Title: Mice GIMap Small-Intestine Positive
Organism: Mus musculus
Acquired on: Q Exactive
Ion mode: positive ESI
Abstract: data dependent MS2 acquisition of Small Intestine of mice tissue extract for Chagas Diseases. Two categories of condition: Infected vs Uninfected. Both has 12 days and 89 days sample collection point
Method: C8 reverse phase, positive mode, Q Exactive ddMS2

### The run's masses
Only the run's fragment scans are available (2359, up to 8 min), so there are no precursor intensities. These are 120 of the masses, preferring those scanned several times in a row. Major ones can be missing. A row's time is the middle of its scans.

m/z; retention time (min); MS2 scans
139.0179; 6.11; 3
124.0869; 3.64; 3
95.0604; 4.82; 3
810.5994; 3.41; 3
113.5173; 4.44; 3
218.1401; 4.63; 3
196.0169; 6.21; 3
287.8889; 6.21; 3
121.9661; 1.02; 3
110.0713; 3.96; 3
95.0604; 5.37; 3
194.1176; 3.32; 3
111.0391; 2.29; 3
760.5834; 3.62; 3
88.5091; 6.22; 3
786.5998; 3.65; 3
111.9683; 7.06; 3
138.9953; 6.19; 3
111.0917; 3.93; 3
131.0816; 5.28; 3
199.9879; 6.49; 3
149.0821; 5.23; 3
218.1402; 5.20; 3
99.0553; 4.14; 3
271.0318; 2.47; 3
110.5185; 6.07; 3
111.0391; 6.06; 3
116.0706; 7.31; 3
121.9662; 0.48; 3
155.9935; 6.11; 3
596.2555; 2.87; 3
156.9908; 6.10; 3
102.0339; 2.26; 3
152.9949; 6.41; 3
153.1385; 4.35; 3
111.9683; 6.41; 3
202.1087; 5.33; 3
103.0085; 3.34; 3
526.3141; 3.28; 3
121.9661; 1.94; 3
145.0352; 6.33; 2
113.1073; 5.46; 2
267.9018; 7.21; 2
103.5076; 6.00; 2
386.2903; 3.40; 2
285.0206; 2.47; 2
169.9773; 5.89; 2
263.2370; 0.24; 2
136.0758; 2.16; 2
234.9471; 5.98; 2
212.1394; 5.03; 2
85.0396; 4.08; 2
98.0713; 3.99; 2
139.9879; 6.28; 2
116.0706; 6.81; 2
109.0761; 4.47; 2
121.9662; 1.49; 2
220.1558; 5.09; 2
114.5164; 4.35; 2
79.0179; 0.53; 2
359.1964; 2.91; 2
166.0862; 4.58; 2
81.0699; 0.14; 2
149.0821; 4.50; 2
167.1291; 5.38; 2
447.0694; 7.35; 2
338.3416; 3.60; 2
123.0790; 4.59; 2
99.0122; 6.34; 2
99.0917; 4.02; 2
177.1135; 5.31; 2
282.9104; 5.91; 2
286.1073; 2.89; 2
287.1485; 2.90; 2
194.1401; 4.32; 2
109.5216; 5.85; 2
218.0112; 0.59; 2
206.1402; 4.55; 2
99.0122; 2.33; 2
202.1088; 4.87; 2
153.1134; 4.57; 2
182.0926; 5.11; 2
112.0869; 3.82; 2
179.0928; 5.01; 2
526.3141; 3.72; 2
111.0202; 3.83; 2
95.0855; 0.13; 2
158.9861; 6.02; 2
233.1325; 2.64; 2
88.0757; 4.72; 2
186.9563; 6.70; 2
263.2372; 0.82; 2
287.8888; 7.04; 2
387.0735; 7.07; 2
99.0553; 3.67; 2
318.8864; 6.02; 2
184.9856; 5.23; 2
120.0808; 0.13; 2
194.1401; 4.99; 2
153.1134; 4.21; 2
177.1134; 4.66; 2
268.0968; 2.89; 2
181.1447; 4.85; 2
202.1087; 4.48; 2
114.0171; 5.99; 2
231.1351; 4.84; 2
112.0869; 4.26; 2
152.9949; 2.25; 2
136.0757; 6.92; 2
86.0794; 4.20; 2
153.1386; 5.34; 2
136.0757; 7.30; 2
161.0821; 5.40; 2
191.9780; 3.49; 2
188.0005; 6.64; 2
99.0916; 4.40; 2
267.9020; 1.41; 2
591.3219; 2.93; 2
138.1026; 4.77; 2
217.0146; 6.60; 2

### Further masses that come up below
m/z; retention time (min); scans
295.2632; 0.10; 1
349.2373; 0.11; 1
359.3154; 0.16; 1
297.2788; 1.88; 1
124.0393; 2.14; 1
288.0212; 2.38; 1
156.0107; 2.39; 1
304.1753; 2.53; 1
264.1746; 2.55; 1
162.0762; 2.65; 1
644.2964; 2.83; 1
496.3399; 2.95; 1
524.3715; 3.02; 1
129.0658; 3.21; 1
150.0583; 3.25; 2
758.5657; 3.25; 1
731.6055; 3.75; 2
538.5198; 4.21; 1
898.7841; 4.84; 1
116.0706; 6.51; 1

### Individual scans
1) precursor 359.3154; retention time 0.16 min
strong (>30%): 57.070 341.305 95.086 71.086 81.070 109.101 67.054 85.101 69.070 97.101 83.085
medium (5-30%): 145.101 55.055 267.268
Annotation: [M+H]+ of C21H42O4. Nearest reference: MG 18:0; the fit is partial. Branching and the place of the chain on the backbone are not determined. (monoacylglycerol).
Annotated peaks:
  341.305 C21H41O3+ (H2O lost)
  109.101 C8H13+
  97.101 C7H13+
  95.086 C7H11+
  85.101 C6H13+
  83.085 C6H11+
  81.070 C6H9+
  71.086 C5H11+
  69.070 C5H9+
  67.054 C5H7+
  57.070 C4H9+
  55.055 C4H7+

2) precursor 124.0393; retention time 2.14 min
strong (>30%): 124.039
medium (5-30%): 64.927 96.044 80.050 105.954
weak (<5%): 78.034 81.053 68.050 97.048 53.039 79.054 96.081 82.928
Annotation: [M+H]+ of C6H5NO2; best candidate, uncertain: nicotinic acid, O=C(O)c1cccnc1. Confidence 0.53. Likely class: Pyridines and derivatives.
Chance of each structure for C6H5NO2 [M+H]+:
  nicotinic acid, O=C(O)c1cccnc1 0.53
  Isonicotinic acid, O=C(O)c1ccncc1 0.06
  1,4-dihydrofuro[3,4-b]pyrrol-6-one, O=C1OCc2cc[nH]c21 0.05
  something else 0.36
Annotated peaks:
  124.039 C6H6NO2+ (precursor)
  96.044 C5H6NO+ (CO lost)
  80.050 C5H6N+ (CO2 lost)
  78.034 C5H4N+ (CH2O2 lost)
  68.050 C4H6N+ (C2O2 lost)

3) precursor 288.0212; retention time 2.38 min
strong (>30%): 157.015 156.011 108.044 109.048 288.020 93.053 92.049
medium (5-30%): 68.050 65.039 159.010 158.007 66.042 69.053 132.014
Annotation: [M+H]+ of C10H10ClN3O3S; best candidate, uncertain: Cc1onc(NS(=O)(=O)c2ccc(N)cc2)c1Cl. Confidence 0.65.
Chance of each structure for C10H10ClN3O3S [M+H]+:
  Cc1onc(NS(=O)(=O)c2ccc(N)cc2)c1Cl 0.65
  something else 0.35
Annotated peaks:
  288.020 C10H11ClN3O3S+ (precursor)
  159.010 C6H7O3S+ (C4H4ClN3 lost)
  156.011 C6H6NO2S+ (C4H5ClN2O lost)
  108.044 C6H6NO+ (C4H5ClN2O2S lost)
  92.049 C6H6N+ (C4H5ClN2O3S lost)
  68.050 C4H6N+
  65.039 C5H5+

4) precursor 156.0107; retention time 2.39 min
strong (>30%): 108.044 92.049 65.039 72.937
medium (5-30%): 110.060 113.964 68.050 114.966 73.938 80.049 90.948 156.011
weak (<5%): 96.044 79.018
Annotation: Likely Sulfanilic acid, Nc1ccc(S(=O)(=O)O)cc1 (C6H7NO3S, [M+H-H2O]+). Confidence 0.85. Likely class: Benzene and substituted derivatives.
Chance of each structure for C6H7NO3S [M+H-H2O]+:
  Sulfanilic acid, Nc1ccc(S(=O)(=O)O)cc1 0.85
  Aniline-2-sulfonic acid, Nc1ccccc1S(=O)(=O)O 0.06
  something else 0.09
Annotated peaks:
  156.011 C6H6NO2S+ (precursor)
  113.964 C3NO2S+ (C3H6 lost)
  108.044 C6H6NO+ (OS lost)
  92.049 C6H6N+ (O2S lost)
  80.049 C5H6N+ (CO2S lost)
  68.050 C4H6N+ (C2O2S lost)
  65.039 C5H5+ (CHNO2S lost)

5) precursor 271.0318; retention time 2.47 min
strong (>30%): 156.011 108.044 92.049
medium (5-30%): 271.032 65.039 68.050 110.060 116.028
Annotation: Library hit: sulfamethizole; C9H10N4O2S2; [M+H]+; Cc1nnc(NS(=O)(=O)c2ccc(N)cc2)s1.
Annotated peaks:
  271.032 C9H11N4O2S2+ (precursor)
  156.011 C6H6NO2S+ (C3H5N3S lost)
  116.028 C3H6N3S+ (C6H5NO2S lost)
  110.060 C6H8NO+ (C3H3N3OS2 lost)
  108.044 C6H6NO+ (C3H5N3OS2 lost)
  92.049 C6H6N+ (C3H5N3O2S2 lost)
  68.050 C4H6N+
  65.039 C5H5+

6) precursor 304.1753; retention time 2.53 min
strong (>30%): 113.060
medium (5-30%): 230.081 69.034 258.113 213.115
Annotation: [M+NH4]+ of C14H22O6; best candidate, uncertain: C=C(C)C(=O)OCCOCCOCCOC(=O)C(=C)C. Confidence 0.64.
Chance of each structure for C14H22O6 [M+NH4]+:
  C=C(C)C(=O)OCCOCCOCCOC(=O)C(=C)C 0.64
  something else 0.36
Annotated peaks:
  113.060 C6H9O2+ (C8H17NO4 lost)
  69.034 C4H5O+

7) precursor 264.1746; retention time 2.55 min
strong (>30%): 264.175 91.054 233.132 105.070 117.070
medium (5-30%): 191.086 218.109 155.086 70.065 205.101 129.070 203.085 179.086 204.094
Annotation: Nortriptyline, C19H21N, [M+H]+, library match (level 2). SMILES CNCCC=C1c2ccccc2CCc2ccccc21.
Annotated peaks:
  264.175 C19H22N+ (precursor)
  233.132 C18H17+ (CH5N lost)
  218.109 C17H14+•
  205.101 C16H13+ (C3H9N lost)
  191.086 C15H11+ (C4H11N lost)
  179.086 C14H11+ (C5H11N lost)
  155.086 C12H11+ (C7H11N lost)
  129.070 C10H9+ (C9H13N lost)
  117.070 C9H9+ (C10H13N lost)
  105.070 C8H9+ (C11H13N lost)
  91.054 C7H7+ benzyl/tropylium
  70.065 C4H8N+ (C15H14 lost)

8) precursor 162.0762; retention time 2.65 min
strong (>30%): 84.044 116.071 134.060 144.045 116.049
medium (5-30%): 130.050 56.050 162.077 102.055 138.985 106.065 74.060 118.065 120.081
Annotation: Tentatively Glutamic acid gamma methyl ester, COC(=O)CCC(N)C(=O)O or a related isomer (C6H11NO4, [M+H]+). Confidence 0.60. Likely class: Carboxylic acids and derivatives.
Chance of each structure for C6H11NO4 [M+H]+:
  Glutamic acid gamma methyl ester, COC(=O)CCC(N)C(=O)O 0.30
  Aminoadipate, NC(CCCC(=O)O)C(=O)O 0.04
  methyl glutamate, COC(=O)C(N)CCC(=O)O 0.03
  something else 0.63
Annotated peaks:
  162.077 C6H12NO4+ (precursor)
  130.050 C5H8NO3+ (CH4O lost)
  116.071 C5H10NO2+ (CH2O2 lost)
  102.055 C4H8NO2+ (C2H4O2 lost)
  84.044 C4H6NO+ (C2H6O3 lost)
  74.060 C3H8NO+ (C3H4O3 lost)
  56.050 C3H6N+ (C3H6O4 lost)

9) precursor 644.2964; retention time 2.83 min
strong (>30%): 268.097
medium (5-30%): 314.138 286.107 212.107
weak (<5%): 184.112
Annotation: Likely Coumarin 314, CCOC(=O)c1cc2cc3c4c(c2oc1=O)CCCN4CCC3 (C18H19NO4, [2M+NH4]+). Another ion of the same compound would help confirm this. Confidence 0.74.
Annotated peaks:
  314.138 C18H20NO4+
  286.107 C16H16NO4+
  268.097 C16H14NO3+
  212.107 C14H14NO+

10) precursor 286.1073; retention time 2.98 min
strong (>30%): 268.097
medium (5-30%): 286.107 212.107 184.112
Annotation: Likely Coumarin 343, O=C(O)c1cc2cc3c4c(c2oc1=O)CCCN4CCC3 (C16H15NO4, [M+H]+). Confidence 0.81. Likely class: Coumarins and derivatives.
Chance of each structure for C16H15NO4 [M+H]+:
  Coumarin 343, O=C(O)c1cc2cc3c4c(c2oc1=O)CCCN4CCC3 0.81
  something else 0.19
Annotated peaks:
  286.107 C16H16NO4+ (precursor)
  268.097 C16H14NO3+ (H2O lost)
  212.107 C14H14NO+ (C2H2O3 lost)
  184.112 C13H14N+ (C3H2O4 lost)

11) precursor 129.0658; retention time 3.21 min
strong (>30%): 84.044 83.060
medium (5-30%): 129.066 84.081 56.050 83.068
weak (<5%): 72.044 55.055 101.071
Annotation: [M+H-H2O]+ of C5H10N2O3; probably Glutamine, NC(=O)CCC(N)C(=O)O or a near isomer. Confidence 0.82. Likely class: Carboxylic acids and derivatives.
Chance of each structure for C5H10N2O3 [M+H-H2O]+:
  Glutamine, NC(=O)CCC(N)C(=O)O 0.45
  something else 0.55
Annotated peaks:
  129.066 C5H9N2O2+ (precursor)
  84.044 C4H6NO+ (CH3NO lost)
  83.060 C4H7N2+ (CH2O2 lost)
  56.050 C3H6N+ (C2H3NO2 lost)

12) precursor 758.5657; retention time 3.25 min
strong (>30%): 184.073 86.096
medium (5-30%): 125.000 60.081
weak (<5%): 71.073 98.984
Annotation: [M+H]+ of PC 34:2, C42H80NO8P. Confidence 1.00.
Annotated peaks:
  184.073 C5H15NO4P+
  125.000 C2H6O4P+
  86.096 C5H12N+
  60.081 C3H10N+

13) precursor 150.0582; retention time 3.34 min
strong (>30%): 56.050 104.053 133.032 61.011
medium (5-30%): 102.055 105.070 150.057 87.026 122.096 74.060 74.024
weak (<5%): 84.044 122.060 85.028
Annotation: [M+H]+, C5H11NO2S, CSCCC(N)C(=O)O, Methionine [level 2]. Compound class: Organic acids and derivatives / Carboxylic acids and derivatives.
Annotated peaks:
  150.057 C5H12NO2S+ (precursor)
  133.032 C5H9O2S+ (NH3 lost)
  104.053 C4H10NS+ (CH2O2 lost)
  102.055 C4H8NO2+ (CH4S lost)
  87.026 C4H7S+ (CH5NO2 lost)
  85.028 C4H5O2+
  84.044 C4H6NO+
  74.060 C3H8NO+ (C2H4OS lost)
  74.024 C2H4NO2+ (C3H8S lost)
  61.011 C2H5S+ (C3H7NO2 lost)
  56.050 C3H6N+ (C2H6O2S lost)

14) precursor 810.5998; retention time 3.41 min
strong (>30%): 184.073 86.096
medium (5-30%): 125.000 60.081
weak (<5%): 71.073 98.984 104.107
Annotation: Lipid: PC 38:4 (C46H84NO8P, [M+H]+).
Annotated peaks:
  184.073 C5H15NO4P+
  125.000 C2H6O4P+
  86.096 C5H12N+
  60.081 C3H10N+

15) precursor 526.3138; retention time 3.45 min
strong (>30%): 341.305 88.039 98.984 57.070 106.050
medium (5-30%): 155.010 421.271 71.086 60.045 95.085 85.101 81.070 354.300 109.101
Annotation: Tentatively the lipid LPS 18:0 (C24H48NO9P, [M+H]+). Confidence 0.70.
Annotated peaks:
  421.271 C21H42O6P+ (C3H7NO3 lost)
  354.300 C21H40NO3+ (C3H9O6P lost)
  341.305 C21H41O3+ (C3H8NO6P lost)
  155.010 C3H8O5P+
  109.101 C8H13+
  106.050 C3H8NO3+
  98.984 H4O4P+
  95.085 C7H11+
  88.039 C3H6NO2+
  85.101 C6H13+
  81.070 C6H9+
  71.086 C5H11+
  60.045 C2H6NO+
  57.070 C4H9+

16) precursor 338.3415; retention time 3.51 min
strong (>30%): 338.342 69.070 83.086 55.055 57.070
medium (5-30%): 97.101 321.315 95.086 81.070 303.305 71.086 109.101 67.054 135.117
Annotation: [M+H]+ of FA 22:1 amide, C22H43NO; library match, given at the level the spectrum supports. Belongs to fatty acid amide.
Annotated peaks:
  338.342 C22H44NO+ (precursor)
  321.315 C22H41O+ (NH3 lost)
  303.305 C22H39+ (H2O + NH3 lost)
  135.117 C10H15+
  109.101 C8H13+
  97.101 C7H13+
  95.086 C7H11+
  83.086 C6H11+
  81.070 C6H9+
  71.086 C5H11+
  69.070 C5H9+
  67.054 C5H7+
  57.070 C4H9+
  55.055 C4H7+

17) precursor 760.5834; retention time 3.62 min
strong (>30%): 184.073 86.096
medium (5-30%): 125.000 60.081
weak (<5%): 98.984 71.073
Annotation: PC 34:1, C42H82NO8P, [M+H]+; phosphatidylcholine by its class-specific fragments.
Annotated peaks:
  184.073 C5H15NO4P+
  125.000 C2H6O4P+
  86.096 C5H12N+
  60.081 C3H10N+

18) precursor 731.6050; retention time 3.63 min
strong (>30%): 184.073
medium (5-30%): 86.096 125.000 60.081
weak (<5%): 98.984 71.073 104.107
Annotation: SM 36:1;O2, C41H83N2O6P, [M+H]+; sphingomyelin by its class-specific fragments.
Annotated peaks:
  184.073 C5H15NO4P+
  125.000 C2H6O4P+
  86.096 C5H12N+
  60.081 C3H10N+

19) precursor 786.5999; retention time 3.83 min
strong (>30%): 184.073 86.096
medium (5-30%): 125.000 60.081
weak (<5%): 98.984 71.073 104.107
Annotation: Lipid: PC 36:2 (C44H84NO8P, [M+H]+).
Annotated peaks:
  184.073 C5H15NO4P+
  125.000 C2H6O4P+
  86.096 C5H12N+
  60.081 C3H10N+

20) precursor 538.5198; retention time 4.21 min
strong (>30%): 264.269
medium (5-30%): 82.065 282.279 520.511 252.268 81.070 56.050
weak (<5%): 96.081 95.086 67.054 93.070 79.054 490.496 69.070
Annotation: ceramide; Cer 18:1;O2/16:0; C34H67NO3; [M+H]+.
Annotated peaks:
  282.279 C18H36NO+
  264.269 C18H34N+
  252.268 C17H34N+
  96.081 C6H10N+
  95.086 C7H11+
  82.065 C5H8N+
  81.070 C6H9+
  67.054 C5H7+
  56.050 C3H6N+

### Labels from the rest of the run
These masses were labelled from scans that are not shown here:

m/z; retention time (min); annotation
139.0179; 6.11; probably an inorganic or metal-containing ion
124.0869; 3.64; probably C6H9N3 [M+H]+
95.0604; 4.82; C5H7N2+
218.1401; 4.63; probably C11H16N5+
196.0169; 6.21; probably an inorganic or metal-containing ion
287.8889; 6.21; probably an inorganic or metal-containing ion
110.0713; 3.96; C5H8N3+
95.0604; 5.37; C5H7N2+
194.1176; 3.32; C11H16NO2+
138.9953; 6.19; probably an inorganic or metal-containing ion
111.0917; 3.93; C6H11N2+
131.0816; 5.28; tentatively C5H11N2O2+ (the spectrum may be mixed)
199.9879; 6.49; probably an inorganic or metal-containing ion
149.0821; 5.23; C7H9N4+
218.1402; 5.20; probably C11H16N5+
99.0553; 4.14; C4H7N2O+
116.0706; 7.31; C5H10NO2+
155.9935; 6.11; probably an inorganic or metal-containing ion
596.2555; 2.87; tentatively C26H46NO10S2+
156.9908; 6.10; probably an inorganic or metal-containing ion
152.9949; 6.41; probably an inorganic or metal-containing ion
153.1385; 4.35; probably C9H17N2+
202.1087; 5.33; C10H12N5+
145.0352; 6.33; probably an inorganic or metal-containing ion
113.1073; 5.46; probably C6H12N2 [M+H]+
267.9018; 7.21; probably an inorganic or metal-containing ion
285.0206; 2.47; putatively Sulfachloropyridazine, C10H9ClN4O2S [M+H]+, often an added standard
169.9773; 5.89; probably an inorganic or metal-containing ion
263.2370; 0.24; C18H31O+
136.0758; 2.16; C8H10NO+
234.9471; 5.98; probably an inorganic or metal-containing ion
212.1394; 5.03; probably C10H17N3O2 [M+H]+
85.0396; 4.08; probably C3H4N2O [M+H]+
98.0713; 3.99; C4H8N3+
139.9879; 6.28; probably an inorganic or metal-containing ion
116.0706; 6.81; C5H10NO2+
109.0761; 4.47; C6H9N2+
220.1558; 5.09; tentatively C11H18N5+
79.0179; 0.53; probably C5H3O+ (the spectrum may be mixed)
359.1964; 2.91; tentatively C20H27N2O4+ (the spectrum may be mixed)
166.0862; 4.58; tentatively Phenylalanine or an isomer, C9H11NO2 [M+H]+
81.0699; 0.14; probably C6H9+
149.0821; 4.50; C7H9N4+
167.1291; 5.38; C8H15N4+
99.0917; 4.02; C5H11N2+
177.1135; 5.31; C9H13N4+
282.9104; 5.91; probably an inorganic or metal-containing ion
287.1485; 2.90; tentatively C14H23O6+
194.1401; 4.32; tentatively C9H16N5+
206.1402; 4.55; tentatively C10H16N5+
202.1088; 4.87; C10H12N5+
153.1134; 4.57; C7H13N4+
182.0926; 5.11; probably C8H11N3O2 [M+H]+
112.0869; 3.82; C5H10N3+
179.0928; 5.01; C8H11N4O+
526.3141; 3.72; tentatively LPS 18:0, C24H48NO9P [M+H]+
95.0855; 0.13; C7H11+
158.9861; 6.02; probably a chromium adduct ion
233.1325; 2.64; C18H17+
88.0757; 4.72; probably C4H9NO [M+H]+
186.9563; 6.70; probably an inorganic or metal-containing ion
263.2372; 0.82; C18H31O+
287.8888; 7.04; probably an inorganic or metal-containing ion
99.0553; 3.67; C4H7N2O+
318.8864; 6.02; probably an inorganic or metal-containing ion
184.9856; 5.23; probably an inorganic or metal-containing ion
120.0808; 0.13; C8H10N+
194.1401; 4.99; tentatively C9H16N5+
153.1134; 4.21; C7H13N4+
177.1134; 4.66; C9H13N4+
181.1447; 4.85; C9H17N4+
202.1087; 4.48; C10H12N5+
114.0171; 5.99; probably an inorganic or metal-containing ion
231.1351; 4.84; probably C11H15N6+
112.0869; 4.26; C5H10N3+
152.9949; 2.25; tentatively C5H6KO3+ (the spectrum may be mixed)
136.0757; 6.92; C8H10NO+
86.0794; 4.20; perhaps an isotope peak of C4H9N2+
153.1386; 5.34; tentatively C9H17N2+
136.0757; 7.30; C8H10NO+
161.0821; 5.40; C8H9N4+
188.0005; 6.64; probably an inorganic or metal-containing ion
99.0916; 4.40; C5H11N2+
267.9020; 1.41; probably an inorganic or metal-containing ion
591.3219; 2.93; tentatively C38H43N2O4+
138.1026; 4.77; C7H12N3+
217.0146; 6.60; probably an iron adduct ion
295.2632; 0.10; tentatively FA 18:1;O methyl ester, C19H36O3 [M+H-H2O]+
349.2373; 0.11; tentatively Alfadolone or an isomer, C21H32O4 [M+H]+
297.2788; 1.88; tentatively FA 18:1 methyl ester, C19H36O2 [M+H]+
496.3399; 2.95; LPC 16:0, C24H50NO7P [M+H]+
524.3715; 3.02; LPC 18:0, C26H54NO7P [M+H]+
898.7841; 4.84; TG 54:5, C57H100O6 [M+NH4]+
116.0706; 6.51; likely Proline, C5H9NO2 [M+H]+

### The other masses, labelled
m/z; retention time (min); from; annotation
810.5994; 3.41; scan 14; PC 38:4, C46H84NO8P [M+H]+
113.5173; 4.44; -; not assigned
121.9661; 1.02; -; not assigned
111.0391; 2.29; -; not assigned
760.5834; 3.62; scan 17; PC 34:1, C42H82NO8P [M+H]+
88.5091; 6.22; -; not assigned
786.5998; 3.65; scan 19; PC 36:2, C44H84NO8P [M+H]+
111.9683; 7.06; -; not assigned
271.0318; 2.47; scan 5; putatively sulfamethizole, C9H10N4O2S2 [M+H]+, often an added standard
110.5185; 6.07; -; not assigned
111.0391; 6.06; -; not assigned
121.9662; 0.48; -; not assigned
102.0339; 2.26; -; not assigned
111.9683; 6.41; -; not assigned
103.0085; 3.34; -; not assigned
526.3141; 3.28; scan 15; tentatively LPS 18:0, C24H48NO9P [M+H]+
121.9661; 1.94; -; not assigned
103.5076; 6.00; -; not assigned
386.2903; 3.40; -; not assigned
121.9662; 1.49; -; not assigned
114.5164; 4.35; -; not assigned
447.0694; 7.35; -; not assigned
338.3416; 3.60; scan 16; putatively FA 22:1 amide, C22H43NO [M+H]+, usually a lab contaminant
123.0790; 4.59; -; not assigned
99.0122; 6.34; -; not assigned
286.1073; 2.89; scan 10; likely Coumarin 343, C16H15NO4 [M+H]+, usually a lab contaminant
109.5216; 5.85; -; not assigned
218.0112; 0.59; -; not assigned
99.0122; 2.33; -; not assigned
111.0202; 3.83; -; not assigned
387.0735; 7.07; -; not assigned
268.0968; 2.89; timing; probably [M+H-H2O]+ of the molecule that gives 286.1073 (likely Coumarin 343), usually a lab contaminant
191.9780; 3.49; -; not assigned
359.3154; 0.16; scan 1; tentatively MG 18:0 or an isomer, C21H42O4 [M+H]+
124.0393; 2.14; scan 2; tentatively nicotinic acid, C6H5NO2 [M+H]+
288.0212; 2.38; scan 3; tentatively Cc1onc(NS(=O)(=O)c2ccc(N)cc2)c1Cl, C10H10ClN3O3S [M+H]+, often an added standard
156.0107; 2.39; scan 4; likely Sulfanilic acid, C6H7NO3S [M+H-H2O]+, usually a lab contaminant
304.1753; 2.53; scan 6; tentatively C=C(C)C(=O)OCCOCCOCCOC(=O)C(=C)C, C14H22O6 [M+NH4]+, usually a lab contaminant
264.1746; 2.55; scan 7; putatively Nortriptyline, C19H21N [M+H]+
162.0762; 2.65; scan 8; tentatively Glutamic acid gamma methyl ester or an isomer, C6H11NO4 [M+H]+
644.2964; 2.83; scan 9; likely Coumarin 314, C18H19NO4 [2M+NH4]+, usually a lab contaminant
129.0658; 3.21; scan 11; likely Glutamine or an isomer, C5H10N2O3 [M+H-H2O]+
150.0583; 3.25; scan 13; putatively Methionine, C5H11NO2S [M+H]+
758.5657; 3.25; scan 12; PC 34:2, C42H80NO8P [M+H]+
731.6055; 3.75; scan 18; SM 36:1;O2, C41H83N2O6P [M+H]+
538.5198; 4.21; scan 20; Cer 18:1;O2/16:0, C34H67NO3 [M+H]+

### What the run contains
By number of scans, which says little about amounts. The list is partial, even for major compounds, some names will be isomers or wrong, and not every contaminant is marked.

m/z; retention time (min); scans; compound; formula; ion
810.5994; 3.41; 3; PC 38:4; C46H84NO8P; [M+H]+
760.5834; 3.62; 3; PC 34:1; C42H82NO8P; [M+H]+
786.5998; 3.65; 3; PC 36:2; C44H84NO8P; [M+H]+
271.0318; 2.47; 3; putatively sulfamethizole, often an added standard; C9H10N4O2S2; [M+H]+
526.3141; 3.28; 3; tentatively LPS 18:0; C24H48NO9P; [M+H]+
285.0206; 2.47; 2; putatively Sulfachloropyridazine, often an added standard; C10H9ClN4O2S; [M+H]+
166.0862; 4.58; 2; tentatively Phenylalanine or an isomer; C9H11NO2; [M+H]+
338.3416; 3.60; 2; putatively FA 22:1 amide, usually a lab contaminant; C22H43NO; [M+H]+
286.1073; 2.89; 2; likely Coumarin 343, usually a lab contaminant; C16H15NO4; [M+H]+
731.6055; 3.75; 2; SM 36:1;O2; C41H83N2O6P; [M+H]+
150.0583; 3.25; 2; putatively Methionine; C5H11NO2S; [M+H]+
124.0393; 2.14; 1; tentatively nicotinic acid; C6H5NO2; [M+H]+
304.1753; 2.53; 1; tentatively C=C(C)C(=O)OCCOCCOCCOC(=O)C(=C)C, usually a lab contaminant; C14H22O6; [M+NH4]+
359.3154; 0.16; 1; tentatively MG 18:0 or an isomer; C21H42O4; [M+H]+
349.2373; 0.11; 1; tentatively Alfadolone or an isomer; C21H32O4; [M+H]+
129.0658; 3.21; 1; likely Glutamine or an isomer; C5H10N2O3; [M+H-H2O]+
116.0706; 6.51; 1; likely Proline; C5H9NO2; [M+H]+
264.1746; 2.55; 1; putatively Nortriptyline; C19H21N; [M+H]+
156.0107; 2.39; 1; likely Sulfanilic acid, usually a lab contaminant; C6H7NO3S; [M+H-H2O]+
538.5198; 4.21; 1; Cer 18:1;O2/16:0; C34H67NO3; [M+H]+
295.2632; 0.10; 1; tentatively FA 18:1;O methyl ester; C19H36O3; [M+H-H2O]+
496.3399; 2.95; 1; LPC 16:0; C24H50NO7P; [M+H]+
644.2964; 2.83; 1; likely Coumarin 314, usually a lab contaminant; C18H19NO4; [2M+NH4]+
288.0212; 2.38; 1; tentatively Cc1onc(NS(=O)(=O)c2ccc(N)cc2)c1Cl, often an added standard; C10H10ClN3O3S; [M+H]+
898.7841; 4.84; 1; TG 54:5; C57H100O6; [M+NH4]+
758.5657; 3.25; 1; PC 34:2; C42H80NO8P; [M+H]+
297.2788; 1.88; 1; tentatively FA 18:1 methyl ester; C19H36O2; [M+H]+
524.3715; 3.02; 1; LPC 18:0; C26H54NO7P; [M+H]+
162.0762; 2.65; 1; tentatively Glutamic acid gamma methyl ester or an isomer; C6H11NO4; [M+H]+